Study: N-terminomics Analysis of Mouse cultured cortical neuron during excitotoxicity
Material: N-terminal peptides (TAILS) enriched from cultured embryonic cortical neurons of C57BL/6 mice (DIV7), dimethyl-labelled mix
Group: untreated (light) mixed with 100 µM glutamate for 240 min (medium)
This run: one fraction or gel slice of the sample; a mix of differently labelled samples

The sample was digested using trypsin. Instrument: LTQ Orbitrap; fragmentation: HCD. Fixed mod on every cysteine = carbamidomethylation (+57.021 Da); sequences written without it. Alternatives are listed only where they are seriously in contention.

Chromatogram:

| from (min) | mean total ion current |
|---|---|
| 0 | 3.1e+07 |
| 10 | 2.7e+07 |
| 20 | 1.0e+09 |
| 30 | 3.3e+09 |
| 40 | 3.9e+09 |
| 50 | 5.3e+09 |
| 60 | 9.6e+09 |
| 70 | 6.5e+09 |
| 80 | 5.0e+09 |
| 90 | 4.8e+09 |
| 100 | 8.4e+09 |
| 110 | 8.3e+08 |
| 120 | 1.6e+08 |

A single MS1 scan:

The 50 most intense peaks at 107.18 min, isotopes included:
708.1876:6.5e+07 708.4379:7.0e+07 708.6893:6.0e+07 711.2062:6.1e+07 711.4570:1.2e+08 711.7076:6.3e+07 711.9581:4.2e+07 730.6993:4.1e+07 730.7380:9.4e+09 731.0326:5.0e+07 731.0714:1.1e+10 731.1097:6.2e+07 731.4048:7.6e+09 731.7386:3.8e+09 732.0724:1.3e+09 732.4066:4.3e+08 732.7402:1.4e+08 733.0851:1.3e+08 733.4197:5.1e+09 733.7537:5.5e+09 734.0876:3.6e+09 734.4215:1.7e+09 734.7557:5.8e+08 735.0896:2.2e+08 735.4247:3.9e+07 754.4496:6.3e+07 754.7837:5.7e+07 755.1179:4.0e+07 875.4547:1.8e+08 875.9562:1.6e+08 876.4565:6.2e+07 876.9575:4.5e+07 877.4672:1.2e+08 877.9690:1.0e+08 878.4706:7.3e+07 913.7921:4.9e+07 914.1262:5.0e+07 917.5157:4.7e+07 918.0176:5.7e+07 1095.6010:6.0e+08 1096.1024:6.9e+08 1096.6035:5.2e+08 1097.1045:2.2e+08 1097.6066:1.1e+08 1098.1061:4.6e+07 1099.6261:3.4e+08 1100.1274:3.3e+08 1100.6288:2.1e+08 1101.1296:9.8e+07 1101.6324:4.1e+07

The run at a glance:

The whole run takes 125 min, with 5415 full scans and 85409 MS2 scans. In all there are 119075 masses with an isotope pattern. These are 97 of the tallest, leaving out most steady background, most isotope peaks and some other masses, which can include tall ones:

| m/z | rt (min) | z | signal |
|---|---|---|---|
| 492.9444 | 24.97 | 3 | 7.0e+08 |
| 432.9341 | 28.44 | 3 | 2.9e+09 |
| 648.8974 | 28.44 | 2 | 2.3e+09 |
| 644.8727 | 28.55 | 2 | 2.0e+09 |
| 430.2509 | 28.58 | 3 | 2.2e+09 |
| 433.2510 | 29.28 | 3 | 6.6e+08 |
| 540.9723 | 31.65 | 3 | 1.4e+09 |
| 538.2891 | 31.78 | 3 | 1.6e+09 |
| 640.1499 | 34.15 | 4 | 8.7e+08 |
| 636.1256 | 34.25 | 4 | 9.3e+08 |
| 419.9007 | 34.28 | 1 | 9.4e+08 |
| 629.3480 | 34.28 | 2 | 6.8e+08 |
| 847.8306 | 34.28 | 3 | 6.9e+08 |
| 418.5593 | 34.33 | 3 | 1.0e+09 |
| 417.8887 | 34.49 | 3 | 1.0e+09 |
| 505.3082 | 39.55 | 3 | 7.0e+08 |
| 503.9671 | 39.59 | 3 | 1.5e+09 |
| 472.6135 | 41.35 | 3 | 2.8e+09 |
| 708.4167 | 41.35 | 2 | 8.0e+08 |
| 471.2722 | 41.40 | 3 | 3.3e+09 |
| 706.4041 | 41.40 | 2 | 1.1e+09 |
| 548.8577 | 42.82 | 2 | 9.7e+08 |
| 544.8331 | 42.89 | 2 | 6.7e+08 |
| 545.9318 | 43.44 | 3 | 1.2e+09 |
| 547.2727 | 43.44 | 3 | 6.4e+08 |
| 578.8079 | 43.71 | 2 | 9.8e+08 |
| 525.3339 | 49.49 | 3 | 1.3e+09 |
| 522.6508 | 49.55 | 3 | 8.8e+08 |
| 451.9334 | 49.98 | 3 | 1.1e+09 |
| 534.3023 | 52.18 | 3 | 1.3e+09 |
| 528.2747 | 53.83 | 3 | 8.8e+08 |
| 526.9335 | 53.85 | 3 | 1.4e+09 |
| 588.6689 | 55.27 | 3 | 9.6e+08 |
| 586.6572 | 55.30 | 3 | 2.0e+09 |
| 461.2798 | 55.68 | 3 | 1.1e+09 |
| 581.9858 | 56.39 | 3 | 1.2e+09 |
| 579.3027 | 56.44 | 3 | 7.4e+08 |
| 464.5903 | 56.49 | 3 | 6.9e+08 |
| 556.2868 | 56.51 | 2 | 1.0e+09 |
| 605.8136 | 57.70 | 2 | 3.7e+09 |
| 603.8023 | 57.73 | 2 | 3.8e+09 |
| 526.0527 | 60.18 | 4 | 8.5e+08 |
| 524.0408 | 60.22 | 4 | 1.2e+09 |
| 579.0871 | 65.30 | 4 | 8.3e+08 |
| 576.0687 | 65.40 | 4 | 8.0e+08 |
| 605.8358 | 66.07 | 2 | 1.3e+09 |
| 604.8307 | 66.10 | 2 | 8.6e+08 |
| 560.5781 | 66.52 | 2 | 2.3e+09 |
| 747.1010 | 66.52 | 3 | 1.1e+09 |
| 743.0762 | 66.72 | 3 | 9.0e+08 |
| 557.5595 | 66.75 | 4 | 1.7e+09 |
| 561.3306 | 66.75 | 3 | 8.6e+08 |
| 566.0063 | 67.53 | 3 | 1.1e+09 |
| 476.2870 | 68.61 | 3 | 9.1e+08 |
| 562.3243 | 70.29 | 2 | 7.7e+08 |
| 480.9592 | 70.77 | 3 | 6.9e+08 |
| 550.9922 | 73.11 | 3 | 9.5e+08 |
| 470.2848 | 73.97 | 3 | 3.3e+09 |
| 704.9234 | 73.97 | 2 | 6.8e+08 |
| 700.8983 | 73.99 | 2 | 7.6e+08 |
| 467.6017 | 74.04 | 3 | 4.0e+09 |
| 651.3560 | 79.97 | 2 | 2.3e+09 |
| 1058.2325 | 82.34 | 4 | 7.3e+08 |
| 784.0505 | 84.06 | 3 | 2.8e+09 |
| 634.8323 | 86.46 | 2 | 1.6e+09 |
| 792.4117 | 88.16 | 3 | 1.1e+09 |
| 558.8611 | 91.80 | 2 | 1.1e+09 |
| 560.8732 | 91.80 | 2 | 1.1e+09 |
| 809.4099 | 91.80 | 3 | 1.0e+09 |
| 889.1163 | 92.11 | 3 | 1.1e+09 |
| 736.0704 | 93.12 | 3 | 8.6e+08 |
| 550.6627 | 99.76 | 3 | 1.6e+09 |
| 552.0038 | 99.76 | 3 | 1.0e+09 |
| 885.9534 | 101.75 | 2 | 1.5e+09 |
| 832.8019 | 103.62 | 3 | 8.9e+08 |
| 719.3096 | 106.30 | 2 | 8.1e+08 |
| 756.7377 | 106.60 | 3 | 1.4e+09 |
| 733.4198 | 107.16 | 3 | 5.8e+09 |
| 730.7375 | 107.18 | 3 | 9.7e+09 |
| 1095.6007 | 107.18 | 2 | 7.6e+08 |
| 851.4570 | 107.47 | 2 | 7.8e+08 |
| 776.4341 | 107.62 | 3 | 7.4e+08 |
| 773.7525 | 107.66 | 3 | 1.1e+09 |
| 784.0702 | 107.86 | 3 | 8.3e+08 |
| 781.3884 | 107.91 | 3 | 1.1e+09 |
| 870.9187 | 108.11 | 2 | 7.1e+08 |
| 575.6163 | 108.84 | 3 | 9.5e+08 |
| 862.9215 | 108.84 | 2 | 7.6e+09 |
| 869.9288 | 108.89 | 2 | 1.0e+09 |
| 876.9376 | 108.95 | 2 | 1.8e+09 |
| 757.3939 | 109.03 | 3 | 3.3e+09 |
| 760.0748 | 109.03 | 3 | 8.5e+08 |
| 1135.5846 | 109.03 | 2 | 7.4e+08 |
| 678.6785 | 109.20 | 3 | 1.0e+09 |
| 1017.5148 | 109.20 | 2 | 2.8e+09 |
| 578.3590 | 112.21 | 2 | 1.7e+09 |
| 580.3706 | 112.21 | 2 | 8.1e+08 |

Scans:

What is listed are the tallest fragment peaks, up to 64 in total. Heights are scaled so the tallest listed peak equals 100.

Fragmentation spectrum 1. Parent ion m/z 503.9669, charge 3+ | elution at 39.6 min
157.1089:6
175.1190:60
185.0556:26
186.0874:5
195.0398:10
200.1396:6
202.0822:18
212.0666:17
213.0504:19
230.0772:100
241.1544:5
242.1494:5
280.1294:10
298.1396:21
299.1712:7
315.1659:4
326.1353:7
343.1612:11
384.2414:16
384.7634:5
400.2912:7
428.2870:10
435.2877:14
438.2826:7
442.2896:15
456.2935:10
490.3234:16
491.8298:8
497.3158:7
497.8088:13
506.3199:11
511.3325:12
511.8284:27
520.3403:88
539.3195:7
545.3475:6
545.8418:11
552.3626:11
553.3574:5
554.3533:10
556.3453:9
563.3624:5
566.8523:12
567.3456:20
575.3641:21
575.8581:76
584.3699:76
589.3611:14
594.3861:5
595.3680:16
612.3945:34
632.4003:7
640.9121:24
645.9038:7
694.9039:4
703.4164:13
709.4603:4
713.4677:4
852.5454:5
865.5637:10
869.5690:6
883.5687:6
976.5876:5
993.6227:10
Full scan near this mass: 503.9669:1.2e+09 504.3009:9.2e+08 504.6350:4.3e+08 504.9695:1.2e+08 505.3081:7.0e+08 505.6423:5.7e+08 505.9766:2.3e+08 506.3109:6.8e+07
Possible identities:
  DNIQGITK[Dimethyl]PAIRR (0.90)
Ions assigned:
157.1089:6 (y1-H2O)
175.1190:60 (y1)
185.0556:26 (n/a)
186.0874:5 (int(QG))
195.0398:10 (n/a)
200.1396:6 (n/a)
202.0822:18 (a2)
212.0666:17 (b2-H2O)
213.0504:19 (b2-NH3)
230.0772:100 (b2)
241.1544:5 (n/a)
242.1494:5 (int(IQ))
280.1294:10 (n/a)
298.1396:21 (n/a)
299.1712:7 (int(IQG))
315.1659:4 (a3)
326.1353:7 (b3-NH3)
343.1612:11 (b3)
384.2414:16 (n/a)
384.7634:5 (y6++)
400.2912:7 (n/a)
428.2870:10 (int(GITK[Dimethyl]))
435.2877:14 (y7++)
438.2826:7 (int(PAIR))
442.2896:15 (n/a)
456.2935:10 (n/a)
490.3234:16 (n/a)
491.8298:8 (y8++)
497.3158:7 (n/a)
497.8088:13 (n/a)
506.3199:11 (n/a)
511.3325:12 (y9-H2O++)
511.8284:27 (y9-NH3++)
520.3403:88 (y9++)
539.3195:7 (n/a)
545.3475:6 (n/a)
545.8418:11 (n/a)
552.3626:11 (n/a)
553.3574:5 (n/a)
554.3533:10 (n/a)
556.3453:9 (n/a)
563.3624:5 (n/a)
566.8523:12 (n/a)
567.3456:20 (n/a)
575.3641:21 (y10-H2O++)
575.8581:76 (y10-NH3++)
584.3699:76 (y10++)
589.3611:14 (n/a)
594.3861:5 (n/a)
595.3680:16 (y5-NH3)
612.3945:34 (y5)
632.4003:7 (y11-NH3++)
640.9121:24 (y11++)
645.9038:7 (n/a)
694.9039:4 (n/a)
703.4164:13 (n/a)
709.4603:4 (n/a)
713.4677:4 (n/a)
852.5454:5 (y7-NH3)
865.5637:10 (n/a)
869.5690:6 (y7)
883.5687:6 (n/a)
976.5876:5 (n/a)
993.6227:10 (n/a)

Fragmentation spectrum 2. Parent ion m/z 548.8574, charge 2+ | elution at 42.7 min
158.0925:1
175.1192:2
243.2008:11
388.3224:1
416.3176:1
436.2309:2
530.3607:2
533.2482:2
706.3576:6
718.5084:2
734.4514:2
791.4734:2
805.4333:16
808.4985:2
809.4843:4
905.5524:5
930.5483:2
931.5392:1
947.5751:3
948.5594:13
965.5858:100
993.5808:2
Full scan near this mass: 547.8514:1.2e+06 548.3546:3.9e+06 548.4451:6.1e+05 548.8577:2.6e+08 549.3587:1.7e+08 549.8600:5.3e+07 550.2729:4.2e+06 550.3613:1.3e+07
Possible identities:
  [Dimethyl:2H(4)]-VK[Dimethyl:2H(4)]VGVNGFGR (0.90)
Ions assigned:
158.0925:1 (y1-NH3)
175.1192:2 (y1)
243.2008:11 (n/a)
388.3224:1 (n/a)
416.3176:1 (int(K[Dimethyl:2H(4)]VGV))
436.2309:2 (y4)
530.3607:2 (n/a)
533.2482:2 (y5-NH3)
706.3576:6 (y7)
718.5084:2 (b7)
734.4514:2 (n/a)
791.4734:2 (n/a)
805.4333:16 (y8)
808.4985:2 (n/a)
809.4843:4 (n/a)
905.5524:5 (n/a)
930.5483:2 (n/a)
931.5392:1 (n/a)
947.5751:3 (n/a)
948.5594:13 (y9-NH3)
965.5858:100 (y9)
993.5808:2 (n/a)

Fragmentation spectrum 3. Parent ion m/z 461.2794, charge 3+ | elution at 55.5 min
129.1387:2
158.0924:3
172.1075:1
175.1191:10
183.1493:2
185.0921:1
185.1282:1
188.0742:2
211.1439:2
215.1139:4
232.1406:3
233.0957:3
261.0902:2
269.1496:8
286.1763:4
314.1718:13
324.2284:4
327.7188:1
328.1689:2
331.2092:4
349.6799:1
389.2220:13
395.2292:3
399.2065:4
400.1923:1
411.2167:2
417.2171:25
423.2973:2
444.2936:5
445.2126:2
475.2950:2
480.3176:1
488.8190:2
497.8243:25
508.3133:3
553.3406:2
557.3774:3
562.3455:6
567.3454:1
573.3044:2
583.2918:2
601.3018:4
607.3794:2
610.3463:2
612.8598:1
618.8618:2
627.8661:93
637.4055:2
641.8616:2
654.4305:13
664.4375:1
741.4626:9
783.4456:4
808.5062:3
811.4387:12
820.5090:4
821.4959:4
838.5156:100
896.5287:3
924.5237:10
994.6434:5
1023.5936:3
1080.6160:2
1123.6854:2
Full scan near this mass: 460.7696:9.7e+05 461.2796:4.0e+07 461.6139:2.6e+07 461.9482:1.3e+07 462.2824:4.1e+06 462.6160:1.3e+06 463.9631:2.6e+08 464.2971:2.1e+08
Possible identities:
  [Dimethyl]-VMEK[Dimethyl]PSPLLVGR (0.90)
Ions assigned:
129.1387:2 (n/a)
158.0924:3 (y1-NH3)
172.1075:1 (n/a)
175.1191:10 (y1)
183.1493:2 (int(PL-CO))
185.0921:1 (int(PS))
185.1282:1 (n/a)
188.0742:2 (n/a)
211.1439:2 (int(PL))
215.1139:4 (y2-NH3)
232.1406:3 (y2)
233.0957:3 (int(ME-CO))
261.0902:2 (int(ME))
269.1496:8 (n/a)
286.1763:4 (int(EK[Dimethyl]))
314.1718:13 (n/a)
324.2284:4 (int(PLL))
327.7188:1 (y6++)
328.1689:2 (n/a)
331.2092:4 (y3)
349.6799:1 (n/a)
389.2220:13 (n/a)
395.2292:3 (int(PSPL))
399.2065:4 (int(MEK[Dimethyl]-H2O))
400.1923:1 (n/a)
411.2167:2 (n/a)
417.2171:25 (int(MEK[Dimethyl]))
423.2973:2 (int(PLLV))
444.2936:5 (y4)
445.2126:2 (n/a)
475.2950:2 (n/a)
480.3176:1 (int(PLLVG))
488.8190:2 (y9-H2O++)
497.8243:25 (y9++)
508.3133:3 (int(PSPLL))
553.3406:2 (y10-H2O++)
557.3774:3 (y5)
562.3455:6 (y10++)
567.3454:1 (n/a)
573.3044:2 (n/a)
583.2918:2 (n/a)
601.3018:4 (n/a)
607.3794:2 (int(PSPLLV))
610.3463:2 (n/a)
612.8598:1 (n/a)
618.8618:2 (y11-H2O++)
627.8661:93 (y11++)
637.4055:2 (y6-NH3)
641.8616:2 (n/a)
654.4305:13 (y6)
664.4375:1 (n/a)
741.4626:9 (y7)
783.4456:4 (n/a)
808.5062:3 (n/a)
811.4387:12 (n/a)
820.5090:4 (y8-H2O)
821.4959:4 (y8-NH3)
838.5156:100 (y8)
896.5287:3 (n/a)
924.5237:10 (n/a)
994.6434:5 (y9)
1023.5936:3 (n/a)
1080.6160:2 (n/a)
1123.6854:2 (y10)

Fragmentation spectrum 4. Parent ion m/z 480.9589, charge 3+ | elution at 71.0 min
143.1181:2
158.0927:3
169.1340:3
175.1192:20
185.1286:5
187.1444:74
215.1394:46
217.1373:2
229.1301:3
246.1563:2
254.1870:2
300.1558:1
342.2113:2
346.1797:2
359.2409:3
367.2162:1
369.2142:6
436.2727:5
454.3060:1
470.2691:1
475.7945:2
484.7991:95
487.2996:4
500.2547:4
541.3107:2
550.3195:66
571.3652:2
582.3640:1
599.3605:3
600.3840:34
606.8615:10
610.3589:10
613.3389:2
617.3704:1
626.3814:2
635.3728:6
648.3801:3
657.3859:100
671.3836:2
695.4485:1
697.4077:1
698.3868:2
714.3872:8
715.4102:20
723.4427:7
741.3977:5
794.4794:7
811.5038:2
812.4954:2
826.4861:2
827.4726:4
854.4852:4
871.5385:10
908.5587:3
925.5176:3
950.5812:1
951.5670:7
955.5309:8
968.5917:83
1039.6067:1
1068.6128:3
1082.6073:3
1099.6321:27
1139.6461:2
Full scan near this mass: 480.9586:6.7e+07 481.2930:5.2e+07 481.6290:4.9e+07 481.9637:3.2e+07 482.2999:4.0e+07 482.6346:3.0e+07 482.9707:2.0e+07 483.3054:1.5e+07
Possible identities:
  [Dimethyl]-VTIMPK[Dimethyl]DIQLAR (0.90)
Ions assigned:
143.1181:2 (n/a)
158.0927:3 (y1-NH3)
169.1340:3 (n/a)
175.1192:20 (y1)
185.1286:5 (int(LA))
187.1444:74 (int(TI-CO))
215.1394:46 (int(TI))
217.1373:2 (n/a)
229.1301:3 (y2-NH3)
246.1563:2 (y2)
254.1870:2 (int(PK[Dimethyl]))
300.1558:1 (n/a)
342.2113:2 (y3-NH3)
346.1797:2 (int(TIM))
359.2409:3 (y3)
367.2162:1 (y9+++)
369.2142:6 (int(PK[Dimethyl]D))
436.2727:5 (y7++)
454.3060:1 (n/a)
470.2691:1 (y4-NH3)
475.7945:2 (y8-H2O++)
484.7991:95 (y8++)
487.2996:4 (y4)
500.2547:4 (int(MPK[Dimethyl]D))
541.3107:2 (y9-H2O++)
550.3195:66 (y9++)
571.3652:2 (n/a)
582.3640:1 (n/a)
599.3605:3 (n/a)
600.3840:34 (y5)
606.8615:10 (y10++)
610.3589:10 (int(PK[Dimethyl]DIQ))
613.3389:2 (n/a)
617.3704:1 (n/a)
626.3814:2 (n/a)
635.3728:6 (n/a)
648.3801:3 (y11-H2O++)
657.3859:100 (y11++)
671.3836:2 (n/a)
695.4485:1 (n/a)
697.4077:1 (y6-H2O)
698.3868:2 (y6-NH3)
714.3872:8 (n/a)
715.4102:20 (y6)
723.4427:7 (int(PK[Dimethyl]DIQL))
741.3977:5 (n/a)
794.4794:7 (n/a)
811.5038:2 (n/a)
812.4954:2 (n/a)
826.4861:2 (n/a)
827.4726:4 (n/a)
854.4852:4 (n/a)
871.5385:10 (y7)
908.5587:3 (n/a)
925.5176:3 (n/a)
950.5812:1 (y8-H2O)
951.5670:7 (y8-NH3)
955.5309:8 (n/a)
968.5917:83 (y8)
1039.6067:1 (n/a)
1068.6128:3 (n/a)
1082.6073:3 (n/a)
1099.6321:27 (y9)
1139.6461:2 (n/a)

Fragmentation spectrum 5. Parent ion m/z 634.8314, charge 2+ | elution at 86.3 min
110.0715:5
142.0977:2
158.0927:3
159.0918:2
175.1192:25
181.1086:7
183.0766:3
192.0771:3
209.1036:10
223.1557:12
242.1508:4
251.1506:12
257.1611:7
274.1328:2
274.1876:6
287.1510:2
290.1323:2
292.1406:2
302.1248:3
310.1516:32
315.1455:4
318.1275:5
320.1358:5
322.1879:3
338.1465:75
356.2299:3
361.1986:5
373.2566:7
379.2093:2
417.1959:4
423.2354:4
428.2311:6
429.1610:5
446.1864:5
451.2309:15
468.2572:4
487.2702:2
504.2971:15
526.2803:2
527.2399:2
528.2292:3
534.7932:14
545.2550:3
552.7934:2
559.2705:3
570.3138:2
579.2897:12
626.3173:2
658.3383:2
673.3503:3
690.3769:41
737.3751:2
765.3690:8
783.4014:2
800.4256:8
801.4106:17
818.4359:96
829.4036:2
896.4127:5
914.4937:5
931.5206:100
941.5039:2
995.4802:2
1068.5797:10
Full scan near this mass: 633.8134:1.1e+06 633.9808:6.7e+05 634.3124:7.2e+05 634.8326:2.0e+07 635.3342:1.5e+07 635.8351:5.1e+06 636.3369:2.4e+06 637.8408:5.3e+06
Possible identities:
  [Acetyl]-SAHLQWMVVR (0.99)
Ions assigned:
110.0715:5 (imm(H))
142.0977:2 (n/a)
158.0927:3 (y1-NH3)
159.0918:2 (imm(W))
175.1192:25 (y1)
181.1086:7 (int(AH-CO))
183.0766:3 (b2-H2O)
192.0771:3 (n/a)
209.1036:10 (int(AH))
223.1557:12 (int(HL-CO))
242.1508:4 (int(LQ))
251.1506:12 (int(HL))
257.1611:7 (y2-NH3)
274.1328:2 (n/a)
274.1876:6 (y2)
287.1510:2 (int(QW-CO))
290.1323:2 (int(WM-CO))
292.1406:2 (n/a)
302.1248:3 (n/a)
310.1516:32 (a3)
315.1455:4 (int(QW))
318.1275:5 (int(WM))
320.1358:5 (b3-H2O)
322.1879:3 (int(AHL))
338.1465:75 (b3)
356.2299:3 (y3-NH3)
361.1986:5 (n/a)
373.2566:7 (y3)
379.2093:2 (int(HLQ))
417.1959:4 (int(WMV))
423.2354:4 (a4)
428.2311:6 (int(LQW))
429.1610:5 (n/a)
446.1864:5 (int(QWM))
451.2309:15 (b4)
468.2572:4 (n/a)
487.2702:2 (y4-NH3)
504.2971:15 (y4)
526.2803:2 (y8-NH3++)
527.2399:2 (n/a)
528.2292:3 (n/a)
534.7932:14 (y8++)
545.2550:3 (int(QWMV))
552.7934:2 (n/a)
559.2705:3 (int(LQWM))
570.3138:2 (y9++)
579.2897:12 (b5)
626.3173:2 (parent-NH3++)
658.3383:2 (n/a)
673.3503:3 (y5-NH3)
690.3769:41 (y5)
737.3751:2 (a6)
765.3690:8 (b6)
783.4014:2 (n/a)
800.4256:8 (n/a)
801.4106:17 (y6-NH3)
818.4359:96 (y6)
829.4036:2 (n/a)
896.4127:5 (b7)
914.4937:5 (y7-NH3)
931.5206:100 (y7)
941.5039:2 (n/a)
995.4802:2 (b8)
1068.5797:10 (y8)

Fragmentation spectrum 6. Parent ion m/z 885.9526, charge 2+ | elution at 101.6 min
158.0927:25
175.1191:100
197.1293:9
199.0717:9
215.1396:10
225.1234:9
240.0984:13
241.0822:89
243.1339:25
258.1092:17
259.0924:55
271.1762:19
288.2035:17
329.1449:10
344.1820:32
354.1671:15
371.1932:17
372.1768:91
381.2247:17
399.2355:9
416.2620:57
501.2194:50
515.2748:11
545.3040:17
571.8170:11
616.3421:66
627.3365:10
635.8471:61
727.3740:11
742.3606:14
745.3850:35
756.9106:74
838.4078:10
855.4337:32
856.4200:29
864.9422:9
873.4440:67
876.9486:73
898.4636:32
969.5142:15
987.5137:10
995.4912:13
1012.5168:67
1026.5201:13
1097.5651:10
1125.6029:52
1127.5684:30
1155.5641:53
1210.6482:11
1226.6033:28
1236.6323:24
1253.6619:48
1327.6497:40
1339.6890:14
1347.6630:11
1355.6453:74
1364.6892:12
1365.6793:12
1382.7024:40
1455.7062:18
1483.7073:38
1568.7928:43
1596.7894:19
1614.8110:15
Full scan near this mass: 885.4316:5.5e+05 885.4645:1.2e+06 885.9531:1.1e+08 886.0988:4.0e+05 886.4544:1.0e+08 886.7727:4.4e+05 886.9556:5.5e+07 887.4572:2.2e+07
Possible identities:
  [Acetyl]-SELEQLRQEAEQLR (0.99)
Ions assigned:
158.0927:25 (y1-NH3)
175.1191:100 (y1)
197.1293:9 (n/a)
199.0717:9 (n/a)
215.1396:10 (int(EL-CO))
225.1234:9 (int(EL-H2O))
240.0984:13 (int(EQ-H2O))
241.0822:89 (b2-H2O)
243.1339:25 (int(EL))
258.1092:17 (int(EQ))
259.0924:55 (b2)
271.1762:19 (y2-NH3)
288.2035:17 (y2)
329.1449:10 (int(QEA))
344.1820:32 (a3)
354.1671:15 (b3-H2O)
371.1932:17 (int(LEQ))
372.1768:91 (b3)
381.2247:17 (n/a)
399.2355:9 (y3-NH3)
416.2620:57 (y3)
501.2194:50 (b4)
515.2748:11 (y8++)
545.3040:17 (y4)
571.8170:11 (y9++)
616.3421:66 (y5)
627.3365:10 (y10-NH3++)
635.8471:61 (y10++)
727.3740:11 (y6-H2O)
742.3606:14 (b6)
745.3850:35 (y6)
756.9106:74 (y12++)
838.4078:10 (n/a)
855.4337:32 (y7-H2O)
856.4200:29 (y7-NH3)
864.9422:9 (n/a)
873.4440:67 (y7)
876.9486:73 (parent-H2O++)
898.4636:32 (b7)
969.5142:15 (n/a)
987.5137:10 (n/a)
995.4912:13 (n/a)
1012.5168:67 (y8-NH3)
1026.5201:13 (b8)
1097.5651:10 (n/a)
1125.6029:52 (y9-NH3)
1127.5684:30 (a9)
1155.5641:53 (b9)
1210.6482:11 (n/a)
1226.6033:28 (b10)
1236.6323:24 (n/a)
1253.6619:48 (y10-NH3)
1327.6497:40 (a11)
1339.6890:14 (n/a)
1347.6630:11 (n/a)
1355.6453:74 (b11)
1364.6892:12 (n/a)
1365.6793:12 (n/a)
1382.7024:40 (y11-NH3)
1455.7062:18 (a12)
1483.7073:38 (b12)
1568.7928:43 (a13)
1596.7894:19 (b13)
1614.8110:15 (n/a)

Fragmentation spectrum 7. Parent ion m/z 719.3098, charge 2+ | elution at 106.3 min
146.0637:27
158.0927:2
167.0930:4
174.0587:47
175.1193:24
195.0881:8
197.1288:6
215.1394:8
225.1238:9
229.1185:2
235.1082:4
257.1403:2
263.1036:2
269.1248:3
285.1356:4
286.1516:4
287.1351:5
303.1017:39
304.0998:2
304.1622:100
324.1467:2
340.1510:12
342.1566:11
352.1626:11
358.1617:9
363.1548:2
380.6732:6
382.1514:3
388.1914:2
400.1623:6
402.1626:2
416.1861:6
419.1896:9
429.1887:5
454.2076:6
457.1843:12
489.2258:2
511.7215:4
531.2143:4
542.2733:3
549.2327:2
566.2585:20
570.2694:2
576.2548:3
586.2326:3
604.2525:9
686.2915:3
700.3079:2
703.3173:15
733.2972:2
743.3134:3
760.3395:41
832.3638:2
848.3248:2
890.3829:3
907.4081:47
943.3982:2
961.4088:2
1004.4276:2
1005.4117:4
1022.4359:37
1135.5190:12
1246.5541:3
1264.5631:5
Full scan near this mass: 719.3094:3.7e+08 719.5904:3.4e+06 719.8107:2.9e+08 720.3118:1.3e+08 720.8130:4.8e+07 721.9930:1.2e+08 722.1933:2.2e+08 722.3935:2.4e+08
Possible identities:
  [Acetyl]-MELDFGHFDER (0.99)
Ions assigned:
146.0637:27 (a1)
158.0927:2 (y1-NH3)
167.0930:4 (int(GH-CO))
174.0587:47 (b1)
175.1193:24 (y1)
195.0881:8 (int(GH))
197.1288:6 (n/a)
215.1394:8 (n/a)
225.1238:9 (n/a)
229.1185:2 (int(LD))
235.1082:4 (int(DF-CO))
257.1403:2 (int(HF-CO))
263.1036:2 (int(DF))
269.1248:3 (n/a)
285.1356:4 (int(HF))
286.1516:4 (y2-H2O)
287.1351:5 (y2-NH3)
303.1017:39 (b2)
304.0998:2 (n/a)
304.1622:100 (y2)
324.1467:2 (n/a)
340.1510:12 (int(ELD-H2O))
342.1566:11 (int(FGH))
352.1626:11 (y5++)
358.1617:9 (int(ELD))
363.1548:2 (n/a)
380.6732:6 (y6++)
382.1514:3 (n/a)
388.1914:2 (a3)
400.1623:6 (int(HFD))
402.1626:2 (y3-NH3)
416.1861:6 (b3)
419.1896:9 (y3)
429.1887:5 (n/a)
454.2076:6 (y7++)
457.1843:12 (int(DFGH))
489.2258:2 (int(FGHF))
511.7215:4 (y8++)
531.2143:4 (b4)
542.2733:3 (n/a)
549.2327:2 (y4-NH3)
566.2585:20 (y4)
570.2694:2 (n/a)
576.2548:3 (n/a)
586.2326:3 (n/a)
604.2525:9 (n/a)
686.2915:3 (y5-NH3)
700.3079:2 (n/a)
703.3173:15 (y5)
733.2972:2 (n/a)
743.3134:3 (y6-NH3)
760.3395:41 (y6)
832.3638:2 (n/a)
848.3248:2 (n/a)
890.3829:3 (y7-NH3)
907.4081:47 (y7)
943.3982:2 (n/a)
961.4088:2 (n/a)
1004.4276:2 (y8-H2O)
1005.4117:4 (y8-NH3)
1022.4359:37 (y8)
1135.5190:12 (y9)
1246.5541:3 (y10-H2O)
1264.5631:5 (y10)

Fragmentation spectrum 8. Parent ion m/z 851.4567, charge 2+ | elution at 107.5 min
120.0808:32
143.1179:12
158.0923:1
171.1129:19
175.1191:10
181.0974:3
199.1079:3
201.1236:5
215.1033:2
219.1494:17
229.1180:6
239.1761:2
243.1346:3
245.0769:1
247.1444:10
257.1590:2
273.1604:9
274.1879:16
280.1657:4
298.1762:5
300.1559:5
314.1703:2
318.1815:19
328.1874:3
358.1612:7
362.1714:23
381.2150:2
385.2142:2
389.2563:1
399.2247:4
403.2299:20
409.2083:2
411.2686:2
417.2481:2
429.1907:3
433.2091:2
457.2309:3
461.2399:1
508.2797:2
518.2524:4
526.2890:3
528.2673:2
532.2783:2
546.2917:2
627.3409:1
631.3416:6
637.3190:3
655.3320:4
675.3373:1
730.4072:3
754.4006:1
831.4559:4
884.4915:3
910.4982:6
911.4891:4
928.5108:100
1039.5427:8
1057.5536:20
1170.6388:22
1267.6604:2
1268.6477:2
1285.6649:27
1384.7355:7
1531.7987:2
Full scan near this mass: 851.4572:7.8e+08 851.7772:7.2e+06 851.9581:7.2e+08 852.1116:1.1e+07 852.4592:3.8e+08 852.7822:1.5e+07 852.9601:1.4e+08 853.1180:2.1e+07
Possible identities:
  AVFVDLEPTVIDEVR (0.99)
Ions assigned:
120.0808:32 (imm(F))
143.1179:12 (a2)
158.0923:1 (y1-NH3)
171.1129:19 (b2)
175.1191:10 (y1)
181.0974:3 (int(PT-H2O))
199.1079:3 (int(PT))
201.1236:5 (int(TV))
215.1033:2 (int(VD))
219.1494:17 (int(VF-CO))
229.1180:6 (int(DL))
239.1761:2 (n/a)
243.1346:3 (int(LE))
245.0769:1 (int(DE))
247.1444:10 (int(VF))
257.1590:2 (y2-NH3)
273.1604:9 (n/a)
274.1879:16 (y2)
280.1657:4 (int(PTV-H2O))
298.1762:5 (int(PTV))
300.1559:5 (n/a)
314.1703:2 (n/a)
318.1815:19 (b3)
328.1874:3 (int(VDL))
358.1612:7 (int(DLE))
362.1714:23 (int(FVD))
381.2150:2 (n/a)
385.2142:2 (n/a)
389.2563:1 (a4)
399.2247:4 (n/a)
403.2299:20 (y3)
409.2083:2 (n/a)
411.2686:2 (n/a)
417.2481:2 (b4)
429.1907:3 (n/a)
433.2091:2 (n/a)
457.2309:3 (int(VDLE))
461.2399:1 (int(VFVD))
508.2797:2 (n/a)
518.2524:4 (y4)
526.2890:3 (int(PTVID))
528.2673:2 (n/a)
532.2783:2 (b5)
546.2917:2 (n/a)
627.3409:1 (n/a)
631.3416:6 (y5)
637.3190:3 (n/a)
655.3320:4 (int(PTVIDE))
675.3373:1 (n/a)
730.4072:3 (y6)
754.4006:1 (n/a)
831.4559:4 (y7)
884.4915:3 (n/a)
910.4982:6 (y8-H2O)
911.4891:4 (y8-NH3)
928.5108:100 (y8)
1039.5427:8 (y9-H2O)
1057.5536:20 (y9)
1170.6388:22 (y10)
1267.6604:2 (y11-H2O)
1268.6477:2 (y11-NH3)
1285.6649:27 (y11)
1384.7355:7 (y12)
1531.7987:2 (y13)

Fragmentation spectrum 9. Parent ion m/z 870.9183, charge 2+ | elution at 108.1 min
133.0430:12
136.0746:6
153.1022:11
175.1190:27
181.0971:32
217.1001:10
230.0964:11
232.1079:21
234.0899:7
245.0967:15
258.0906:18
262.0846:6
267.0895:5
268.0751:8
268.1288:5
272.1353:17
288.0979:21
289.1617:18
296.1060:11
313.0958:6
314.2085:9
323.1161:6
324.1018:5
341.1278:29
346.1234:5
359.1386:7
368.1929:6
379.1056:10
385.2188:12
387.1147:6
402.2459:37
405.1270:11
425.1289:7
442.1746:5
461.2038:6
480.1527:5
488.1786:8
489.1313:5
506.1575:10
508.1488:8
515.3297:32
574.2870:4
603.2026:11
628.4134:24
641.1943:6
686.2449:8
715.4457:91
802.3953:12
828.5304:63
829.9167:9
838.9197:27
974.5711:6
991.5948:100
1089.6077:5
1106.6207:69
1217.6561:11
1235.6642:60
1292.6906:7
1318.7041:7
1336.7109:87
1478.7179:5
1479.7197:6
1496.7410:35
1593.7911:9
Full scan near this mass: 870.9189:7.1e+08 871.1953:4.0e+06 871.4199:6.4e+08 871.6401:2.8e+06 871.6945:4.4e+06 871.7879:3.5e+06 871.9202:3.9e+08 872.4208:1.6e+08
Possible identities:
  M[Oxidation]PCTEDYLSLILNR (0.99)
Ions assigned:
133.0430:12 (imm(C(cam)))
136.0746:6 (imm(Y))
153.1022:11 (n/a)
175.1190:27 (y1)
181.0971:32 (b2-CH4SO)
217.1001:10 (a2)
230.0964:11 (int(PC-CO))
232.1079:21 (n/a)
234.0899:7 (int(CT-CO))
245.0967:15 (b2)
258.0906:18 (int(PC))
262.0846:6 (int(CT))
267.0895:5 (n/a)
268.0751:8 (n/a)
268.1288:5 (n/a)
272.1353:17 (y2-NH3)
288.0979:21 (n/a)
289.1617:18 (y2)
296.1060:11 (n/a)
313.0958:6 (n/a)
314.2085:9 (int(LSL))
323.1161:6 (n/a)
324.1018:5 (n/a)
341.1278:29 (b3-CH4SO)
346.1234:5 (int(TED))
359.1386:7 (int(PCT))
368.1929:6 (n/a)
379.1056:10 (n/a)
385.2188:12 (y3-NH3)
387.1147:6 (b3-H2O)
402.2459:37 (y3)
405.1270:11 (b3)
425.1289:7 (n/a)
442.1746:5 (b4-CH4SO)
461.2038:6 (n/a)
480.1527:5 (n/a)
488.1786:8 (int(PCTE))
489.1313:5 (n/a)
506.1575:10 (int(CTED))
508.1488:8 (n/a)
515.3297:32 (y4)
574.2870:4 (n/a)
603.2026:11 (n/a)
628.4134:24 (y5)
641.1943:6 (n/a)
686.2449:8 (b6-CH4SO)
715.4457:91 (y6)
802.3953:12 (n/a)
828.5304:63 (y7)
829.9167:9 (n/a)
838.9197:27 (parent-CH4SO++)
974.5711:6 (y8-NH3)
991.5948:100 (y8)
1089.6077:5 (n/a)
1106.6207:69 (y9)
1217.6561:11 (y10-H2O)
1235.6642:60 (y10)
1292.6906:7 (n/a)
1318.7041:7 (y11-H2O)
1336.7109:87 (y11)
1478.7179:5 (y12-H2O)
1479.7197:6 (y12-NH3)
1496.7410:35 (y12)
1593.7911:9 (y13)

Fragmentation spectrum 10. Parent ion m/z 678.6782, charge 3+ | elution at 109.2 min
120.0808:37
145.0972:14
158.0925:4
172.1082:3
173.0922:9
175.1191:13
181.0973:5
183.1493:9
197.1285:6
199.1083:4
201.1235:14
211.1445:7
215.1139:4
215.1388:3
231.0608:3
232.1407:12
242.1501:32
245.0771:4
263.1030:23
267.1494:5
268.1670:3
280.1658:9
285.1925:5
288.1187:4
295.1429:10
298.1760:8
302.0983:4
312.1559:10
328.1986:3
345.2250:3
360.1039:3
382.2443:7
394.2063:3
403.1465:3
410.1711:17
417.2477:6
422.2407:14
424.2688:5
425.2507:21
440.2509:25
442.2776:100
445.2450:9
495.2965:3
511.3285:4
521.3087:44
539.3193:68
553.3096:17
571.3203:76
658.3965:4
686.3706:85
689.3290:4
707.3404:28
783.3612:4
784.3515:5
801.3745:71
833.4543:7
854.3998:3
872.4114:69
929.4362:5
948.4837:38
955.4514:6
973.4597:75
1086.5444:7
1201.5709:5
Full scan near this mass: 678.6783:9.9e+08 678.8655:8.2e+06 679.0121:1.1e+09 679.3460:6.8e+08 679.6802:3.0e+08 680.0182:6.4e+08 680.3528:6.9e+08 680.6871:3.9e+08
Possible identities:
  [Dimethyl]-VNPTVFFDITADDEPLGR (0.90)
Ions assigned:
120.0808:37 (imm(F))
145.0972:14 (int(TA-CO))
158.0925:4 (y1-NH3)
172.1082:3 (n/a)
173.0922:9 (int(TA))
175.1191:13 (y1)
181.0973:5 (int(PT-H2O))
183.1493:9 (int(PL-CO))
197.1285:6 (int(IT-H2O))
199.1083:4 (int(PT))
201.1235:14 (int(TV))
211.1445:7 (int(PL))
215.1139:4 (y2-NH3)
215.1388:3 (int(IT))
231.0608:3 (int(DD))
232.1407:12 (y2)
242.1501:32 (b2)
245.0771:4 (int(DE))
263.1030:23 (int(FD))
267.1494:5 (int(FF-CO))
268.1670:3 (int(PLG))
280.1658:9 (int(PTV-H2O))
285.1925:5 (n/a)
288.1187:4 (int(TAD))
295.1429:10 (int(FF))
298.1760:8 (int(PTV))
302.0983:4 (int(ADD))
312.1559:10 (n/a)
328.1986:3 (y3-NH3)
345.2250:3 (y3)
360.1039:3 (int(DDE))
382.2443:7 (n/a)
394.2063:3 (n/a)
403.1465:3 (int(TADD))
410.1711:17 (int(FFD))
417.2477:6 (n/a)
422.2407:14 (b4-H2O)
424.2688:5 (y4-H2O)
425.2507:21 (y4-NH3)
440.2509:25 (b4)
442.2776:100 (y4)
445.2450:9 (int(PTVF))
495.2965:3 (n/a)
511.3285:4 (n/a)
521.3087:44 (b5-H2O)
539.3193:68 (b5)
553.3096:17 (y5-H2O)
571.3203:76 (y5)
658.3965:4 (n/a)
686.3706:85 (n/a)
689.3290:4 (n/a)
707.3404:28 (int(PTVFFD))
783.3612:4 (y7-H2O)
784.3515:5 (y7-NH3)
801.3745:71 (y7)
833.4543:7 (b7)
854.3998:3 (y8-H2O)
872.4114:69 (y8)
929.4362:5 (n/a)
948.4837:38 (b8)
955.4514:6 (y9-H2O)
973.4597:75 (y9)
1086.5444:7 (y10)
1201.5709:5 (y11)

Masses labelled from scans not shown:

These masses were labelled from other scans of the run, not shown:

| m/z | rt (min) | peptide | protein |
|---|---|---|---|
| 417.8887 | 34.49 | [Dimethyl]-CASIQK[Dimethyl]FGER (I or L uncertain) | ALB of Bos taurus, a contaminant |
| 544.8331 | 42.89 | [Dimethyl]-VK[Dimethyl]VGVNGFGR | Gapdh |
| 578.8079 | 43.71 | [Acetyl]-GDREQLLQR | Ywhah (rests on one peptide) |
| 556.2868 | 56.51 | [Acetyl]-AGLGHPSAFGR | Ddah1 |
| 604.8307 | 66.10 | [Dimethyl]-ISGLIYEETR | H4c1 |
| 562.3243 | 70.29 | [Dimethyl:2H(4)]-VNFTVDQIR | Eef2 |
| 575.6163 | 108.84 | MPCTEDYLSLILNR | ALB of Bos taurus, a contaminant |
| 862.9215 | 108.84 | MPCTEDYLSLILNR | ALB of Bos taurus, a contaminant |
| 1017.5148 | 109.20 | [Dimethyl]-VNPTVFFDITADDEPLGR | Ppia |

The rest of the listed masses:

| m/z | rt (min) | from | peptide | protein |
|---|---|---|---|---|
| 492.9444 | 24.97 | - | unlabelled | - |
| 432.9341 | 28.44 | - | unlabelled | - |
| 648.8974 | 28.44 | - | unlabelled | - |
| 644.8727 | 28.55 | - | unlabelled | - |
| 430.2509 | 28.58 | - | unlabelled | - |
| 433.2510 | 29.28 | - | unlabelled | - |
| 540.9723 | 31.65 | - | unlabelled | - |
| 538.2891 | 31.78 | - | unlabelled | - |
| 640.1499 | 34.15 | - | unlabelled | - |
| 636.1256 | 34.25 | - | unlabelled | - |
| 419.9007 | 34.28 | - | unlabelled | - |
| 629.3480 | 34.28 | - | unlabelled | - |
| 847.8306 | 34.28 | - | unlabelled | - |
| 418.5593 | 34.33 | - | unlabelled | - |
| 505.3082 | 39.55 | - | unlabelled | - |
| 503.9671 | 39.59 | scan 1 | DNIQGITK[Dimethyl]PAIRR | H4c1 |
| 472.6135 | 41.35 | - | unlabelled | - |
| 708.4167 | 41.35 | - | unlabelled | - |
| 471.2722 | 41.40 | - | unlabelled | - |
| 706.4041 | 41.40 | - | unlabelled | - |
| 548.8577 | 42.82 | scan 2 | [Dimethyl:2H(4)]-VK[Dimethyl:2H(4)]VGVNGFGR | Gapdh |
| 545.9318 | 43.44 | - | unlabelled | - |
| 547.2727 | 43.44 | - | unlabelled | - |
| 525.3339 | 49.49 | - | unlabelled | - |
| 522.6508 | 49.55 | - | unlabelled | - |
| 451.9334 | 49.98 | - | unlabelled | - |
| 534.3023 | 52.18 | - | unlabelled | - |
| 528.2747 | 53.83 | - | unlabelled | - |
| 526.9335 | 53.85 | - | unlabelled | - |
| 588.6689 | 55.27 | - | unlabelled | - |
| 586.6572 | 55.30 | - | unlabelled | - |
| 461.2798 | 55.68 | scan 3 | [Dimethyl]-VMEK[Dimethyl]PSPLLVGR | G3bp2 (or a close relative) |
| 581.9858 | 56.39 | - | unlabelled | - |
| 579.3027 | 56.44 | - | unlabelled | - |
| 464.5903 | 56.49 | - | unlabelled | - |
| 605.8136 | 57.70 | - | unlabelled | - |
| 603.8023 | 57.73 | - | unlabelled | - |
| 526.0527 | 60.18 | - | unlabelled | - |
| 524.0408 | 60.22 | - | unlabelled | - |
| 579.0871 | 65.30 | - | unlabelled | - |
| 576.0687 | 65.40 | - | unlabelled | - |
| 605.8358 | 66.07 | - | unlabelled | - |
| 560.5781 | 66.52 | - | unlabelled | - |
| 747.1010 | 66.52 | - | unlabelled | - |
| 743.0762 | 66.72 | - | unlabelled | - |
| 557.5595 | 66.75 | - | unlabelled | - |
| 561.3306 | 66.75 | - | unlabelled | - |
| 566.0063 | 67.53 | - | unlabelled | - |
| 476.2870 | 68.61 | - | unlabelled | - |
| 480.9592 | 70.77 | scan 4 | [Dimethyl]-VTIMPK[Dimethyl]DIQLAR | H3c1 (or a close relative) |
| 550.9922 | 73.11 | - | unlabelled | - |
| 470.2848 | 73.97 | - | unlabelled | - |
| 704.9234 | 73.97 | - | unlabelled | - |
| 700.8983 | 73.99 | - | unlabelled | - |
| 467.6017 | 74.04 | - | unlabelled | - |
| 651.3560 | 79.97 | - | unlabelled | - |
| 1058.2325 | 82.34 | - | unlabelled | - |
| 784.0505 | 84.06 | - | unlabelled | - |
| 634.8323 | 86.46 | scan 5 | [Acetyl]-SAHLQWMVVR | Rpl28 |
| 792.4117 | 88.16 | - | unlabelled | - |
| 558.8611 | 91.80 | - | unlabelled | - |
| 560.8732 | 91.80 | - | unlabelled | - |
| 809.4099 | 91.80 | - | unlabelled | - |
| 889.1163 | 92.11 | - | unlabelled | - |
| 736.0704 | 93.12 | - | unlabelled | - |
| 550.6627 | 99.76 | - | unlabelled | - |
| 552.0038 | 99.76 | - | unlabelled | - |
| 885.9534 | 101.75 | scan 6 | [Acetyl]-SELEQLRQEAEQLR | Gnb2 (or a close relative) |
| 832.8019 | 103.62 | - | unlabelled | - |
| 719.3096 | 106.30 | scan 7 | [Acetyl]-MELDFGHFDER | Dcx |
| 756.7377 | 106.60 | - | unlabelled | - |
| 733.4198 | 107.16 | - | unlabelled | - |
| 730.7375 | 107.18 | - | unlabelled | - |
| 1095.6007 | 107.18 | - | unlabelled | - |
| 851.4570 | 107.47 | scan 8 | AVFVDLEPTVIDEVR | Tuba1a (or a close relative) |
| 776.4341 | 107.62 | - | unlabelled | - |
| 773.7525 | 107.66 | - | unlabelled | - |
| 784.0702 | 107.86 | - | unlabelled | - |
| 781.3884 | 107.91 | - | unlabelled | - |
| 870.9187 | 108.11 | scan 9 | M[Oxidation]PCTEDYLSLILNR | ALB of Bos taurus, a contaminant |
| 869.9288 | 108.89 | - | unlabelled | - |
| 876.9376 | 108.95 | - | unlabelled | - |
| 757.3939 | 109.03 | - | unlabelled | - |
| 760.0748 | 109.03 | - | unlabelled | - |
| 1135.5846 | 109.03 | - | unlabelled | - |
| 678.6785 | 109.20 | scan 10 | [Dimethyl]-VNPTVFFDITADDEPLGR | Ppia |
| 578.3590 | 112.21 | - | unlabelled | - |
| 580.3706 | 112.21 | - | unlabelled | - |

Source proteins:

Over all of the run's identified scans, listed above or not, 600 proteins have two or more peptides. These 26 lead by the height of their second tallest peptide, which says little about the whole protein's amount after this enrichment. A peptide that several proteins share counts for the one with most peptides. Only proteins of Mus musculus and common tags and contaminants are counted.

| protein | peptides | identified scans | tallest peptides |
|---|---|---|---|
| Albumin (ALB, P02769, Bos taurus), a common contaminant | 42 | 229 | 7.6e+09 1.0e+09 8.9e+08 |
| Histone H4 (H4c1, P62806) | 8 | 46 | 1.5e+09 8.6e+08 3.5e+07 |
| Tubulin alpha-1A chain (Tuba1a, P68369) (or a close relative) | 19 | 87 | 7.8e+08 3.4e+08 1.1e+08 |
| Peptidyl-prolyl cis-trans isomerase A (Ppia, P17742) | 9 | 56 | 2.8e+09 3.4e+08 2.8e+07 |
| Histone H3.1 (H3c1, P68433) (or a close relative) | 8 | 43 | 6.9e+08 3.1e+08 2.2e+08 |
| Tubulin beta-2A chain (Tubb2a, Q7TMM9) | 17 | 77 | 3.3e+08 3.0e+08 9.7e+07 |
| Guanine nucleotide-binding protein G(I)/G(S)/G(T) subunit beta-2 (Gnb2, P62880) | 6 | 17 | 1.5e+09 3.0e+08 1.5e+07 |
| Glyceraldehyde-3-phosphate dehydrogenase (Gapdh, P16858) | 8 | 30 | 9.7e+08 2.5e+08 3.7e+07 |
| Heterogeneous nuclear ribonucleoproteins A2/B1 (Hnrnpa2b1, O88569) | 12 | 36 | 2.2e+08 2.1e+08 9.5e+07 |
| Actin, cytoplasmic 1 (Actb, P60710) | 16 | 56 | 2.9e+08 1.1e+08 7.0e+07 |
| Heat shock cognate 71 kDa protein (Hspa8, P63017) | 14 | 46 | 2.0e+08 1.1e+08 7.3e+07 |
| ATP synthase F(0) complex subunit e, mitochondrial (Atp5me, Q06185) | 2 | 30 | 1.2e+08 9.6e+07 |
| Vimentin (Vim, P20152) | 14 | 29 | 3.1e+08 8.9e+07 6.1e+07 |
| Histone H2A type 1-B (H2ac4, C0HKE1) (or a close relative) | 5 | 15 | 3.8e+08 7.6e+07 1.0e+07 |
| ATP synthase F(1) complex catalytic subunit beta, mitochondrial (Atp5f1b, P56480) | 10 | 38 | 1.0e+08 6.6e+07 2.5e+07 |
| 14-3-3 protein gamma (Ywhag, P61982) | 6 | 40 | 7.5e+07 6.3e+07 2.4e+07 |
| Dihydropyrimidinase-related protein 2 (Dpysl2, A0AAQ4VMY7) | 11 | 35 | 8.3e+07 6.2e+07 3.2e+07 |
| Histone H2B type 1-C/E/G (H2bc4, Q6ZWY9) (or a close relative) | 6 | 17 | 7.9e+07 5.7e+07 9.4e+06 |
| ATP synthase F(1) complex subunit alpha, mitochondrial (Atp5f1a, Q03265) | 11 | 32 | 6.8e+07 5.5e+07 5.3e+07 |
| Heterogeneous nuclear ribonucleoprotein A1 (Hnrnpa1, P49312) | 8 | 36 | 8.7e+07 4.9e+07 4.5e+07 |
| Dihydropyrimidinase-related protein 1 (Crmp1, P97427) | 6 | 26 | 5.0e+07 4.9e+07 6.2e+06 |
| Heterogeneous nuclear ribonucleoprotein K (Hnrnpk, P61979) | 9 | 24 | 6.2e+07 4.7e+07 4.6e+07 |
| Heterogeneous nuclear ribonucleoprotein H (Hnrnph1, O35737) | 10 | 32 | 4.6e+07 4.0e+07 1.8e+07 |
| Phenylalanine--tRNA ligase alpha subunit (Farsa, Q8C0C7) | 3 | 5 | 5.0e+07 3.9e+07 0 |
| Serine/arginine-rich splicing factor 1 (Srsf1, Q6PDM2) | 13 | 29 | 1.5e+08 3.6e+07 2.4e+07 |
| Nucleoside diphosphate kinase A (Nme1, P15532) (or a close relative) | 2 | 9 | 7.8e+07 3.6e+07 |